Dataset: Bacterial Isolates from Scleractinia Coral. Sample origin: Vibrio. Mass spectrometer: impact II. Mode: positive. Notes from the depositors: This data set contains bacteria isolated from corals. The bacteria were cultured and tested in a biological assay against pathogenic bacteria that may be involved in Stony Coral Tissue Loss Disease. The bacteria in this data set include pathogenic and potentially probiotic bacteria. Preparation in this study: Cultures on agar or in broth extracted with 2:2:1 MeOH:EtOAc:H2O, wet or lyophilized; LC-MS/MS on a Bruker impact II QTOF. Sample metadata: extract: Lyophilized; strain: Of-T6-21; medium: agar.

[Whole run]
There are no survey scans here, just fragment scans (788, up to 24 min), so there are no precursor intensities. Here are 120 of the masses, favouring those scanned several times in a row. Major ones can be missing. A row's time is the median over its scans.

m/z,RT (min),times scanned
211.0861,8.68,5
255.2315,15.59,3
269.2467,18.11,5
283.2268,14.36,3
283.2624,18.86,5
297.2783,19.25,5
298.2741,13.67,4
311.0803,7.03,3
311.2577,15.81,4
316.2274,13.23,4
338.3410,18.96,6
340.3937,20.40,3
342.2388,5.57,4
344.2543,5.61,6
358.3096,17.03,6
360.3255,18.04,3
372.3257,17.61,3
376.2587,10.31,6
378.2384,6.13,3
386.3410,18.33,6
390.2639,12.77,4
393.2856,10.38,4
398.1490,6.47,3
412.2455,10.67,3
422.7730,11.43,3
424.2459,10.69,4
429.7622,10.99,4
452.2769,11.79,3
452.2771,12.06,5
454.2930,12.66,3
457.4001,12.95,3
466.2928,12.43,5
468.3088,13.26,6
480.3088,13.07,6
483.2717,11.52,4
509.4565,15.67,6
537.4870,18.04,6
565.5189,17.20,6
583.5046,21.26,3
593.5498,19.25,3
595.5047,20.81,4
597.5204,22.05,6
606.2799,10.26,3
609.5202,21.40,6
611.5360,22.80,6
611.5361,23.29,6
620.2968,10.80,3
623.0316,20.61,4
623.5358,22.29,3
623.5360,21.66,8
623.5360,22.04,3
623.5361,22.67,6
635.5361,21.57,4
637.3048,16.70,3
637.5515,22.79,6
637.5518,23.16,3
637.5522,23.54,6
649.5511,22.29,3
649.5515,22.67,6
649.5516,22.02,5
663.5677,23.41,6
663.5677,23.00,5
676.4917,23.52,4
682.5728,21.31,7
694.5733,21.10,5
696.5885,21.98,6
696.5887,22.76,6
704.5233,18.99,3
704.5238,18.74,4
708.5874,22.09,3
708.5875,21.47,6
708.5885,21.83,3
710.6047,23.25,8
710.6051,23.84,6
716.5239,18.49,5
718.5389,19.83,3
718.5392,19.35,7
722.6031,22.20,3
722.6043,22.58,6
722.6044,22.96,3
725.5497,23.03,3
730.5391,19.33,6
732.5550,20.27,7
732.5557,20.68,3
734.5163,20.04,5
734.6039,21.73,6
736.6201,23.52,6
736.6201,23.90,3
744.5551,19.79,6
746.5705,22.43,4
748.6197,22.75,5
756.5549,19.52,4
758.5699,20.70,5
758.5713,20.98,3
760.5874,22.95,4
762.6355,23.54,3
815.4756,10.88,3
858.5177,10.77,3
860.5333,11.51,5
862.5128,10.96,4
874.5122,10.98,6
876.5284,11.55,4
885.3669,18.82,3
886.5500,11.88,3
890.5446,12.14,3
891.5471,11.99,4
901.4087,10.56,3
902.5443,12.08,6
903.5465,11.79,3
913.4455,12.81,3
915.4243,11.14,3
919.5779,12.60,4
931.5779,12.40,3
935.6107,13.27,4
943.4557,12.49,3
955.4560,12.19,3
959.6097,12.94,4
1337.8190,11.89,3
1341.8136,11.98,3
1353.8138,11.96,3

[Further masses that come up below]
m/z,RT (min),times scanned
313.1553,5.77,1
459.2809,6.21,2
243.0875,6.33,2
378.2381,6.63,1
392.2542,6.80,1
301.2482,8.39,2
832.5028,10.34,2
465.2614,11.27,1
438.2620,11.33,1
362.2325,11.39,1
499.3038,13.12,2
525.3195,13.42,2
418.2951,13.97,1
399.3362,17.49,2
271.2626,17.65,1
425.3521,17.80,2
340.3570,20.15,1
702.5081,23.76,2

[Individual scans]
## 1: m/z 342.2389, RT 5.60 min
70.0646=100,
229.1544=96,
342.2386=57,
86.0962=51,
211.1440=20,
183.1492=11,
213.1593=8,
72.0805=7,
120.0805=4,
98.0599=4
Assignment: diprotin A, C17H31N3O4, [M+H]+, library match (level 2). SMILES CCC(C)C(N)C(=O)N1CCCC1C(=O)NC(C(=O)O)C(C)CC Isomers are not excluded.
Assigned peaks:
70.0646 = C4H8N+
86.0962 = C5H12N+
98.0599 = C5H8NO+
183.1492 = C10H19N2O+
211.1440 = C11H19N2O2+
229.1544 = C11H21N2O3+
342.2386 = C17H32N3O4+ precursor

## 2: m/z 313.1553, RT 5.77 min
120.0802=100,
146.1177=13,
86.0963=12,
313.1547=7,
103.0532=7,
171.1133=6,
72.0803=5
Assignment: [M+H]+ of C18H20N2O3: Phe-Phe, NC(Cc1ccccc1)C(=O)NC(Cc1ccccc1)C(=O)O, or an isomer much like it. Likely class: Carboxylic acids and derivatives.
Assigned peaks:
72.0803 = C4H10N+
86.0963 = C5H12N+
103.0532 = C8H7+
120.0802 = C8H10N+
313.1547 = C18H21N2O3+ precursor

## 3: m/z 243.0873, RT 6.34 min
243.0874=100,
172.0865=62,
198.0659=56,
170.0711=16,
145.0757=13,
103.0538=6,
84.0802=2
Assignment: lumichrome, C12H10N4O2, [M+H]+, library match (level 2). SMILES Cc1cc2nc3nc(O)nc(O)c3nc2cc1C.
Assigned peaks:
103.0538 = C8H7+
145.0757 = C9H9N2+ (C3H2N2O2 lost)
170.0711 = C10H8N3+ (C2H3NO2 lost)
172.0865 = C10H10N3+ (C2HNO2 lost)
198.0659 = C11H8N3O+ (CH3NO lost)
243.0874 = C12H11N4O2+ precursor

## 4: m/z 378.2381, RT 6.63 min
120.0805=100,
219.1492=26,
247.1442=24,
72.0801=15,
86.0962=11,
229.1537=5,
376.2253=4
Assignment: Tentatively Phe-Leu-Val, CC(C)CC(NC(=O)C(N)Cc1ccccc1)C(=O)NC(C(=O)O)C(C)C or a related isomer (C20H31N3O4, [M+H]+). Likely class: Polypeptides.
Assigned peaks:
72.0801 = C4H10N+
86.0962 = C5H12N+
120.0805 = C8H10N+
219.1492 = C13H19N2O+
229.1537 = C11H21N2O3+
247.1442 = C14H19N2O2+

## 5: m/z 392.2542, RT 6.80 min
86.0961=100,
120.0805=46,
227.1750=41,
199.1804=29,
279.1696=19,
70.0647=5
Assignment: Tentatively Leu-Leu-Phe, CC(C)CC(N)C(=O)NC(CC(C)C)C(=O)NC(Cc1ccccc1)C(=O)O or a related isomer (C21H33N3O4, [M+H]+). Likely class: Polypeptides.
Assigned peaks:
70.0647 = C4H8N+
86.0961 = C5H12N+
120.0805 = C8H10N+
199.1804 = C11H23N2O+
227.1750 = C12H23N2O2+
279.1696 = C15H23N2O3+
Possible structures for C21H33N3O4 [M+H]+ (probability):
Leu-Leu-Phe, CC(C)CC(N)C(=O)NC(CC(C)C)C(=O)NC(Cc1ccccc1)C(=O)O: 0.21
Ile-Leu-Phe, CCC(C)C(N)C(=O)NC(CC(C)C)C(=O)NC(Cc1ccccc1)C(=O)O: 0.05
Leu-Ile-Phe, CCC(C)C(NC(=O)C(N)CC(C)C)C(=O)NC(Cc1ccccc1)C(=O)O: 0.05
Ile-Ile-Phe, CCC(C)C(N)C(=O)NC(C(=O)NC(Cc1ccccc1)C(=O)O)C(C)CC: 0.04
none of these: 0.65

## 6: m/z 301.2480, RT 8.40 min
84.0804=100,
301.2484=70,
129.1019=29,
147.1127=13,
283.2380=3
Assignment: [M+H]+ of C16H32N2O3, probably Lys-C10:0, CCCCCCCCCC(=O)NC(CCCCN)C(=O)O.
Assigned peaks:
84.0804 = C5H10N+
129.1019 = C6H13N2O+
147.1127 = C6H15N2O2+
301.2484 = C16H33N2O3+ precursor
Possible structures for C16H32N2O3 [M+H]+ (probability):
Lys-C10:0, CCCCCCCCCC(=O)NC(CCCCN)C(=O)O: 0.74
none of these: 0.26

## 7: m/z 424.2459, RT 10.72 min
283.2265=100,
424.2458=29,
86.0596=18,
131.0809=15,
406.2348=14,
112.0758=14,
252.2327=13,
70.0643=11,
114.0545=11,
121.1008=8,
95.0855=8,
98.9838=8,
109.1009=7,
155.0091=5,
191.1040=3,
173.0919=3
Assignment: [M+H]+ of LPE 14:1, C19H38NO7P (rule-based lipid annotation). Double-bond position and branching are not determined.
Assigned peaks:
70.0643 = C4H8N+
86.0596 = C4H8NO+
95.0855 = C7H11+
98.9838 = H4O4P+
109.1009 = C8H13+
112.0758 = C6H10NO+
114.0545 = C5H8NO2+
121.1008 = C9H13+
155.0091 = C3H8O5P+
283.2265 = C17H31O3+
406.2348 = C19H37NO6P+ (H2O lost)
424.2458 = C19H39NO7P+ precursor

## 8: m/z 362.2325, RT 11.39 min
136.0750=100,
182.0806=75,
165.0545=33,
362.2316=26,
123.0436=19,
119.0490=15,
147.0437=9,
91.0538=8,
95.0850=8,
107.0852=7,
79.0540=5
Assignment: Tentatively the lipid FA 12:1 amide of tyrosine (C21H31NO4, [M+H]+).
Assigned peaks:
79.0540 = C6H7+
91.0538 = C7H7+
95.0850 = C7H11+
107.0852 = C8H11+
119.0490 = C8H7O+
123.0436 = C7H7O2+
136.0750 = C8H10NO+
147.0437 = C9H7O2+
165.0545 = C9H9O3+
182.0806 = C9H12NO3+
362.2316 = C21H32NO4+ precursor

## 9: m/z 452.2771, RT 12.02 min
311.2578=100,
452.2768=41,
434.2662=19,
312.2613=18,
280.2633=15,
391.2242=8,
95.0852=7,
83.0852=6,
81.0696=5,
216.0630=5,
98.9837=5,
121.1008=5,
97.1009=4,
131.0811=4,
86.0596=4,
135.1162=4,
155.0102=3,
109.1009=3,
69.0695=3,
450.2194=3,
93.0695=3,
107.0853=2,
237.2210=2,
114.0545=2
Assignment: lysophosphatidylethanolamine; LPE 16:1; C21H42NO7P; [M+H]+.
Assigned peaks:
81.0696 = C6H9+
83.0852 = C6H11+
86.0596 = C4H8NO+
95.0852 = C7H11+
97.1009 = C7H13+
98.9837 = H4O4P+
121.1008 = C9H13+
216.0630 = C5H15NO6P+
280.2633 = C18H34NO+
311.2578 = C19H35O3+
391.2242 = C19H36O6P+ (C2H7NO lost)
434.2662 = C21H41NO6P+ (H2O lost)
452.2768 = C21H43NO7P+ precursor

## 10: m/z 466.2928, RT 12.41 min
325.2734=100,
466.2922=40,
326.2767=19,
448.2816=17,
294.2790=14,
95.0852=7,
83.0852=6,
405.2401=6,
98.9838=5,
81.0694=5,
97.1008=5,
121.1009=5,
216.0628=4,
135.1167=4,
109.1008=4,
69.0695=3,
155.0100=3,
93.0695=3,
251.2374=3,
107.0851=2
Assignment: Level 3: LPE 17:1 | C22H44NO7P | [M+H]+.
Assigned peaks:
81.0694 = C6H9+
83.0852 = C6H11+
95.0852 = C7H11+
97.1008 = C7H13+
98.9838 = H4O4P+
121.1009 = C9H13+
216.0628 = C5H15NO6P+
294.2790 = C19H36NO+
325.2734 = C20H37O3+
405.2401 = C20H38O6P+ (C2H7NO lost)
448.2816 = C22H43NO6P+ (H2O lost)
466.2922 = C22H45NO7P+ precursor

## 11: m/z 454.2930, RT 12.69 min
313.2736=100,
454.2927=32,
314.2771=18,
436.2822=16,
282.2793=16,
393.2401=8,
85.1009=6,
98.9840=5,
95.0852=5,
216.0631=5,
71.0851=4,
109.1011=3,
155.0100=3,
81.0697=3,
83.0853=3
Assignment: [M+H]+ of LPE 16:0, C21H44NO7P (rule-based lipid annotation).
Assigned peaks:
71.0851 = C5H11+
85.1009 = C6H13+
95.0852 = C7H11+
98.9840 = H4O4P+
216.0631 = C5H15NO6P+
282.2793 = C18H36NO+
313.2736 = C19H37O3+
393.2401 = C19H38O6P+ (C2H7NO lost)
436.2822 = C21H43NO6P+ (H2O lost)
454.2927 = C21H45NO7P+ precursor

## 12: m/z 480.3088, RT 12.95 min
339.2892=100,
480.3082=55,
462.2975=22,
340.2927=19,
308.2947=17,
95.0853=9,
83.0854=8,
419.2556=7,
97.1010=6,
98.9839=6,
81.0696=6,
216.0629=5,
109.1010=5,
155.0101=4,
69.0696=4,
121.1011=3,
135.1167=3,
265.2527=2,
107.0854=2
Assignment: Level 3: LPE 18:1 | C23H46NO7P | [M+H]+.
Assigned peaks:
81.0696 = C6H9+
83.0854 = C6H11+
95.0853 = C7H11+
97.1010 = C7H13+
98.9839 = H4O4P+
109.1010 = C8H13+
216.0629 = C5H15NO6P+
308.2947 = C20H38NO+
339.2892 = C21H39O3+
419.2556 = C21H40O6P+ (C2H7NO lost)
462.2975 = C23H45NO6P+ (H2O lost)
480.3082 = C23H47NO7P+ precursor

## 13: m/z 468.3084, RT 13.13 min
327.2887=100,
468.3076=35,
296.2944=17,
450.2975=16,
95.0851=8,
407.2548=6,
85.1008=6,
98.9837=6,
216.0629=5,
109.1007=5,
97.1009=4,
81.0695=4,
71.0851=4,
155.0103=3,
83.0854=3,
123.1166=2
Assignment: [M+H]+ of LPE 17:0, C22H46NO7P (rule-based lipid annotation).
Assigned peaks:
85.1008 = C6H13+
95.0851 = C7H11+
98.9837 = H4O4P+
109.1007 = C8H13+
216.0629 = C5H15NO6P+
296.2944 = C19H38NO+
327.2887 = C20H39O3+
407.2548 = C20H40O6P+ (C2H7NO lost)
450.2975 = C22H45NO6P+ (H2O lost)
468.3076 = C22H47NO7P+ precursor

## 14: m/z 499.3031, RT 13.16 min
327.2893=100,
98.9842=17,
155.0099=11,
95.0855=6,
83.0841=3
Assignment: Tentatively the lipid LPG 17:0 (C23H47O9P, [M+H]+).
Assigned peaks:
95.0855 = C7H11+
98.9842 = H4O4P+
155.0099 = C3H8O5P+
327.2893 = C20H39O3+

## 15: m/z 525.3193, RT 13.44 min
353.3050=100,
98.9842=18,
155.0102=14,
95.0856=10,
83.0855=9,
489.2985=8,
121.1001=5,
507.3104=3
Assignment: Tentatively the lipid LPG 19:1 (C25H49O9P, [M+H]+).
Assigned peaks:
83.0855 = C6H11+
95.0856 = C7H11+
98.9842 = H4O4P+
121.1001 = C9H13+
155.0102 = C3H8O5P+
353.3050 = C22H41O3+

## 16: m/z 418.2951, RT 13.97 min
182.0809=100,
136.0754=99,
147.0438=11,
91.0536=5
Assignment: Probably FA 16:1 amide of tyrosine, C25H39NO4, as [M+H]+.
Assigned peaks:
91.0536 = C7H7+
136.0754 = C8H10NO+
147.0438 = C9H7O2+
182.0809 = C9H12NO3+

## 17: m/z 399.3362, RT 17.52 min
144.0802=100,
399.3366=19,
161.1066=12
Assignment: Tentatively N-Palmitoyltryptamine, CCCCCCCCCCCCCCCC(=O)NCCc1c[nH]c2ccccc12 or a related isomer (C26H42N2O, [M+H]+).
Assigned peaks:
144.0802 = C10H10N+
161.1066 = C10H13N2+
399.3366 = C26H43N2O+ precursor

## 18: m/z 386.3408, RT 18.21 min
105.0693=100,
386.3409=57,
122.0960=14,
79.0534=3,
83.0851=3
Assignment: Tentatively the lipid FA 18:1 amide of phenethylamine (C26H43NO, [M+H]+).
Assigned peaks:
105.0693 = C8H9+
122.0960 = C8H12N+
386.3409 = C26H44NO+ precursor

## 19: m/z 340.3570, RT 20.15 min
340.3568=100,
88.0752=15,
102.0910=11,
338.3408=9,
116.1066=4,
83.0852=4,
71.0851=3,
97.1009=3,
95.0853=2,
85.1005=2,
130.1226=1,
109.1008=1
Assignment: Tentatively Docosanamide, CCCCCCCCCCCCCCCCCCCCCC(N)=O or a related isomer (C22H45NO, [M+H]+).
Assigned peaks:
71.0851 = C5H11+
83.0852 = C6H11+
85.1005 = C6H13+
88.0752 = C4H10NO+
95.0853 = C7H11+
97.1009 = C7H13+
102.0910 = C5H12NO+
109.1008 = C8H13+
116.1066 = C6H14NO+
130.1226 = C7H16NO+
340.3568 = C22H46NO+ precursor

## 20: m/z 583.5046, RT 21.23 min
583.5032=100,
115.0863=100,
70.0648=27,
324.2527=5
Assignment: Tentatively CCCCCCCCCCCCCCC(=O)OC(CCCCCC)CCCCCCC(=O)NC(CCCN)C(=O)O or a related isomer (C34H66N2O5, [M+H]+).
Assigned peaks:
70.0648 = C4H8N+
115.0863 = C5H11N2O+
324.2527 = C19H34NO3+
583.5032 = C34H67N2O5+ precursor
Possible structures for C34H66N2O5 [M+H]+ (probability):
CCCCCCCCCCCCCCC(=O)OC(CCCCCC)CCCCCCC(=O)NC(CCCN)C(=O)O: 0.15
CCCCCCCCCCCC(CC(=O)NC(CCCN)C(=O)O)OC(=O)CCCCCCCCCCCC(C)C (in silico): 0.05
none of these: 0.80

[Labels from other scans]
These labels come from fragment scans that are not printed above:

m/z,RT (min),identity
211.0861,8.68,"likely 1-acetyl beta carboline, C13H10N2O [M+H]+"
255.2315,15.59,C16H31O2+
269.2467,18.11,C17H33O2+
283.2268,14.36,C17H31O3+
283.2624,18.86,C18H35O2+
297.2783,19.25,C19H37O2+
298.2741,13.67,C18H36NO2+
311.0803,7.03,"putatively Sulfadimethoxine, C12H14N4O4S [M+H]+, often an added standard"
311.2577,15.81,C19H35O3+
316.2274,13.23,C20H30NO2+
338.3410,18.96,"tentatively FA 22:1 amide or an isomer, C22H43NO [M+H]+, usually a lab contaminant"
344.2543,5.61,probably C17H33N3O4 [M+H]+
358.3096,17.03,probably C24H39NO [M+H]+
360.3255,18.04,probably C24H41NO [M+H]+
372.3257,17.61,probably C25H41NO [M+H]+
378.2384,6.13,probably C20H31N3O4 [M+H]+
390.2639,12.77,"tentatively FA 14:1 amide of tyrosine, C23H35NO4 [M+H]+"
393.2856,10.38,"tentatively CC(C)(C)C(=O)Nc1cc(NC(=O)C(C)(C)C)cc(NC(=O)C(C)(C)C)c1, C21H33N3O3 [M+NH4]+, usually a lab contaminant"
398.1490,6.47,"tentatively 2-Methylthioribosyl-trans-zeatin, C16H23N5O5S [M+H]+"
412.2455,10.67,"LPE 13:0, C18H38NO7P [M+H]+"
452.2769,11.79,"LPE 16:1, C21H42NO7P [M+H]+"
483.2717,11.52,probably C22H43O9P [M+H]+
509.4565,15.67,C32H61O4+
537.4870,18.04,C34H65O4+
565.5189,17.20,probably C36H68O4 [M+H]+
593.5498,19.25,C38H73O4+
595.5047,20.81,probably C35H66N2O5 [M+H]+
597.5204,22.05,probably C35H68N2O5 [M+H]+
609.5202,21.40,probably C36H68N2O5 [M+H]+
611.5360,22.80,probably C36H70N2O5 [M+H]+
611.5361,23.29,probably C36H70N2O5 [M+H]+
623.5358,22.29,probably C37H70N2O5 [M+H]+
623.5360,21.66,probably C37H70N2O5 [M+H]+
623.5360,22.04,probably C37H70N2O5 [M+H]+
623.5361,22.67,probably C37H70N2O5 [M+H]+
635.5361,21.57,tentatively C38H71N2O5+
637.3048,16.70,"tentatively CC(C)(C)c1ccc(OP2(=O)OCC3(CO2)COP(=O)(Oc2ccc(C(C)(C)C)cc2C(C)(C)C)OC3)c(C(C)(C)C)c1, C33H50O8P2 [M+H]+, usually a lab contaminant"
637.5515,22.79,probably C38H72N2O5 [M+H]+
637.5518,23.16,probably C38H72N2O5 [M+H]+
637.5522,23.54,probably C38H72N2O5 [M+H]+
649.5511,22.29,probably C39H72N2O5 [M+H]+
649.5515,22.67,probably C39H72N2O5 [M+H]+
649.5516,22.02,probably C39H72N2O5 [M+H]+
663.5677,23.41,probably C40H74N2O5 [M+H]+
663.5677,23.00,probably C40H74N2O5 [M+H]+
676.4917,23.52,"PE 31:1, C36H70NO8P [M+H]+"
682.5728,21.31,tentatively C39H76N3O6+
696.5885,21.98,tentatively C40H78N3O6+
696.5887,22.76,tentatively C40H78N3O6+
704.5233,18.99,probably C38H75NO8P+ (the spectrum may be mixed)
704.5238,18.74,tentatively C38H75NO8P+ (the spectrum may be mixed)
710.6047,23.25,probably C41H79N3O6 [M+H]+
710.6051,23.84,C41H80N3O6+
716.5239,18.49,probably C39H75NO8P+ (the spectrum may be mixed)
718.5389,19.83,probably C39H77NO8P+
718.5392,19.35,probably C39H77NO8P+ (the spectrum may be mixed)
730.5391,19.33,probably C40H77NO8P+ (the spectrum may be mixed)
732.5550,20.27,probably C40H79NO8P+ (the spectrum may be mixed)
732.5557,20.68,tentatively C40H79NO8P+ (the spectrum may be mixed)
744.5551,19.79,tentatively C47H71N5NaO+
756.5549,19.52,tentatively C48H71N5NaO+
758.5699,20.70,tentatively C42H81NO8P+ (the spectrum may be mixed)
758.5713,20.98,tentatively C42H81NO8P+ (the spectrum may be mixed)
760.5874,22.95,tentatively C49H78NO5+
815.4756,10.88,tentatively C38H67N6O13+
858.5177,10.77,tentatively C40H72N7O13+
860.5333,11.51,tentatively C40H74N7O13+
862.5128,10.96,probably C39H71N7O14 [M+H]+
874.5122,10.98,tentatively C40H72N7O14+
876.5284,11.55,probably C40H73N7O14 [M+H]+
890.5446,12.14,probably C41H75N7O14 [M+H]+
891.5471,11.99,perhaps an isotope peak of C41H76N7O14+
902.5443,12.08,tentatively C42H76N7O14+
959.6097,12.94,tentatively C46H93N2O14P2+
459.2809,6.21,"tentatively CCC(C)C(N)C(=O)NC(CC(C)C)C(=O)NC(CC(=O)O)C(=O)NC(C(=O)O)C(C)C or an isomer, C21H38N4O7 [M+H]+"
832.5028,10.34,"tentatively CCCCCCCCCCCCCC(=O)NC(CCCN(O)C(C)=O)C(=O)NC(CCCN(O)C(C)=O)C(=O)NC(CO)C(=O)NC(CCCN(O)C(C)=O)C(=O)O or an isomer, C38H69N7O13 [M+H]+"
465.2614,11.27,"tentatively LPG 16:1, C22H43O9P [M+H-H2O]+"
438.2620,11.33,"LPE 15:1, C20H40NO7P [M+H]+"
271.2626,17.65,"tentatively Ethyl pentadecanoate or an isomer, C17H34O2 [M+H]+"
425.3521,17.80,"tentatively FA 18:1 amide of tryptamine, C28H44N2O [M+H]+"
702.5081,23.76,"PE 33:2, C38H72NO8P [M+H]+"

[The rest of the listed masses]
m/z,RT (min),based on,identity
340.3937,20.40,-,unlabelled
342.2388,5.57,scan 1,"putatively diprotin A or an isomer, C17H31N3O4 [M+H]+"
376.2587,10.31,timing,"probably [M+H]+ of the molecule that gives 393.2856 (C21H33N3O3), usually a lab contaminant"
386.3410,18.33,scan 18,"tentatively FA 18:1 amide of phenethylamine, C26H43NO [M+H]+"
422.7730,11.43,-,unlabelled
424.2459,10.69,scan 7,"LPE 14:1, C19H38NO7P [M+H]+"
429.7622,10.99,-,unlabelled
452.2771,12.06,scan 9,"LPE 16:1, C21H42NO7P [M+H]+"
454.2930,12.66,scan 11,"LPE 16:0, C21H44NO7P [M+H]+"
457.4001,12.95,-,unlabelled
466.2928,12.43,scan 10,"LPE 17:1, C22H44NO7P [M+H]+"
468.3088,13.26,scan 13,"LPE 17:0, C22H46NO7P [M+H]+"
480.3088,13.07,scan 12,"LPE 18:1, C23H46NO7P [M+H]+"
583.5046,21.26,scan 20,"tentatively CCCCCCCCCCCCCCC(=O)OC(CCCCCC)CCCCCCC(=O)NC(CCCN)C(=O)O or an isomer, C34H66N2O5 [M+H]+"
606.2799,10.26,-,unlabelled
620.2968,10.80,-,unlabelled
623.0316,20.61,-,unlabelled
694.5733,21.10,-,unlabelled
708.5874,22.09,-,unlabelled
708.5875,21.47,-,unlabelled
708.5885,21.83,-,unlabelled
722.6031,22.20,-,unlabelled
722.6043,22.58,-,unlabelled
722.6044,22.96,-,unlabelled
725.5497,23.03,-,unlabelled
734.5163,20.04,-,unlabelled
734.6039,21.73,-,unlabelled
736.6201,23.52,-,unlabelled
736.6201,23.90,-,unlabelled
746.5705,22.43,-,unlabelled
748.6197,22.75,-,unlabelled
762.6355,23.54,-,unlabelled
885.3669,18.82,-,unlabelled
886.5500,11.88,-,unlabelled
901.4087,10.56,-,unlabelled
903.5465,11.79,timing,probably [2M+H]+ of the molecule that gives 452.2769 (LPE 16:1)
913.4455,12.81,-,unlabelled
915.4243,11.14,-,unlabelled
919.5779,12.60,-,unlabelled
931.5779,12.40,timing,probably [2M+H]+ of the molecule that gives 466.2928 (LPE 17:1)
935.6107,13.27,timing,probably [2M+H]+ of the molecule that gives 468.3088 (LPE 17:0)
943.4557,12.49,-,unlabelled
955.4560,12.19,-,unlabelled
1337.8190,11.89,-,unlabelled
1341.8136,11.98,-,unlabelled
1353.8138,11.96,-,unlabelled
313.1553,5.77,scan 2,"Phe-Phe or an isomer, C18H20N2O3 [M+H]+"
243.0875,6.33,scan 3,"putatively lumichrome, C12H10N4O2 [M+H]+"
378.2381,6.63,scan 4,"tentatively Phe-Leu-Val or an isomer, C20H31N3O4 [M+H]+"
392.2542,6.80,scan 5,"tentatively Leu-Leu-Phe or an isomer, C21H33N3O4 [M+H]+"
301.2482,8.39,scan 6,"likely Lys-C10:0, C16H32N2O3 [M+H]+"
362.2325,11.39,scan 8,"tentatively FA 12:1 amide of tyrosine, C21H31NO4 [M+H]+"
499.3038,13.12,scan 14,"tentatively LPG 17:0, C23H47O9P [M+H]+"
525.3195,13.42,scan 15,"tentatively LPG 19:1, C25H49O9P [M+H]+"
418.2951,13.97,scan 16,"likely FA 16:1 amide of tyrosine, C25H39NO4 [M+H]+"
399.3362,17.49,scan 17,"tentatively N-Palmitoyltryptamine or an isomer, C26H42N2O [M+H]+"
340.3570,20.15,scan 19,"tentatively Docosanamide or an isomer, C22H45NO [M+H]+, usually a lab contaminant"

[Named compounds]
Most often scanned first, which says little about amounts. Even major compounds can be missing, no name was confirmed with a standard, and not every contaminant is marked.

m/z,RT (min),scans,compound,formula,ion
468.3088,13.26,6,LPE 17:0,C22H46NO7P,[M+H]+
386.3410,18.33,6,tentatively FA 18:1 amide of phenethylamine,C26H43NO,[M+H]+
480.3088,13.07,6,LPE 18:1,C23H46NO7P,[M+H]+
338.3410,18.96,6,"tentatively FA 22:1 amide or an isomer, usually a lab contaminant",C22H43NO,[M+H]+
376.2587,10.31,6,"tentatively CC(C)(C)C(=O)Nc1cc(NC(=O)C(C)(C)C)cc(NC(=O)C(C)(C)C)c1, usually a lab contaminant",C21H33N3O3,probably [M+H]+
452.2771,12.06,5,LPE 16:1,C21H42NO7P,[M+H]+
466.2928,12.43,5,LPE 17:1,C22H44NO7P,[M+H]+
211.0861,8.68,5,likely 1-acetyl beta carboline,C13H10N2O,[M+H]+
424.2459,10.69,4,LPE 14:1,C19H38NO7P,[M+H]+
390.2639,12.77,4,tentatively FA 14:1 amide of tyrosine,C23H35NO4,[M+H]+
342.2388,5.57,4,putatively diprotin A or an isomer,C17H31N3O4,[M+H]+
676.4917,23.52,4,PE 31:1,C36H70NO8P,[M+H]+
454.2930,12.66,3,LPE 16:0,C21H44NO7P,[M+H]+
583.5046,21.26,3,tentatively CCCCCCCCCCCCCCC(=O)OC(CCCCCC)CCCCCCC(=O)NC(CCCN)C(=O)O or an isomer,C34H66N2O5,[M+H]+
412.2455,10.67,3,LPE 13:0,C18H38NO7P,[M+H]+
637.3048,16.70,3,"tentatively CC(C)(C)c1ccc(OP2(=O)OCC3(CO2)COP(=O)(Oc2ccc(C(C)(C)C)cc2C(C)(C)C)OC3)c(C(C)(C)C)c1, usually a lab contaminant",C33H50O8P2,[M+H]+
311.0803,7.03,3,"putatively Sulfadimethoxine, often an added standard",C12H14N4O4S,[M+H]+
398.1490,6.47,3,tentatively 2-Methylthioribosyl-trans-zeatin,C16H23N5O5S,[M+H]+
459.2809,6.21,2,tentatively CCC(C)C(N)C(=O)NC(CC(C)C)C(=O)NC(CC(=O)O)C(=O)NC(C(=O)O)C(C)C or an isomer,C21H38N4O7,[M+H]+
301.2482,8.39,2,likely Lys-C10:0,C16H32N2O3,[M+H]+
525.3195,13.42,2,tentatively LPG 19:1,C25H49O9P,[M+H]+
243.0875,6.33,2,putatively lumichrome,C12H10N4O2,[M+H]+
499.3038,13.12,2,tentatively LPG 17:0,C23H47O9P,[M+H]+
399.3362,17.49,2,tentatively N-Palmitoyltryptamine or an isomer,C26H42N2O,[M+H]+
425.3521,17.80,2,tentatively FA 18:1 amide of tryptamine,C28H44N2O,[M+H]+
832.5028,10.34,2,tentatively CCCCCCCCCCCCCC(=O)NC(CCCN(O)C(C)=O)C(=O)NC(CCCN(O)C(C)=O)C(=O)NC(CO)C(=O)NC(CCCN(O)C(C)=O)C(=O)O or an isomer,C38H69N7O13,[M+H]+
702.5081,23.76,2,PE 33:2,C38H72NO8P,[M+H]+
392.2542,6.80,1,tentatively Leu-Leu-Phe or an isomer,C21H33N3O4,[M+H]+
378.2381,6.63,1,tentatively Phe-Leu-Val or an isomer,C20H31N3O4,[M+H]+
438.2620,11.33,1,LPE 15:1,C20H40NO7P,[M+H]+
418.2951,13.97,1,likely FA 16:1 amide of tyrosine,C25H39NO4,[M+H]+
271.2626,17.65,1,tentatively Ethyl pentadecanoate or an isomer,C17H34O2,[M+H]+
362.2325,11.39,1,tentatively FA 12:1 amide of tyrosine,C21H31NO4,[M+H]+
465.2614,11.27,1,tentatively LPG 16:1,C22H43O9P,[M+H-H2O]+
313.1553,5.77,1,Phe-Phe or an isomer,C18H20N2O3,[M+H]+
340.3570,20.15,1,"tentatively Docosanamide or an isomer, usually a lab contaminant",C22H45NO,[M+H]+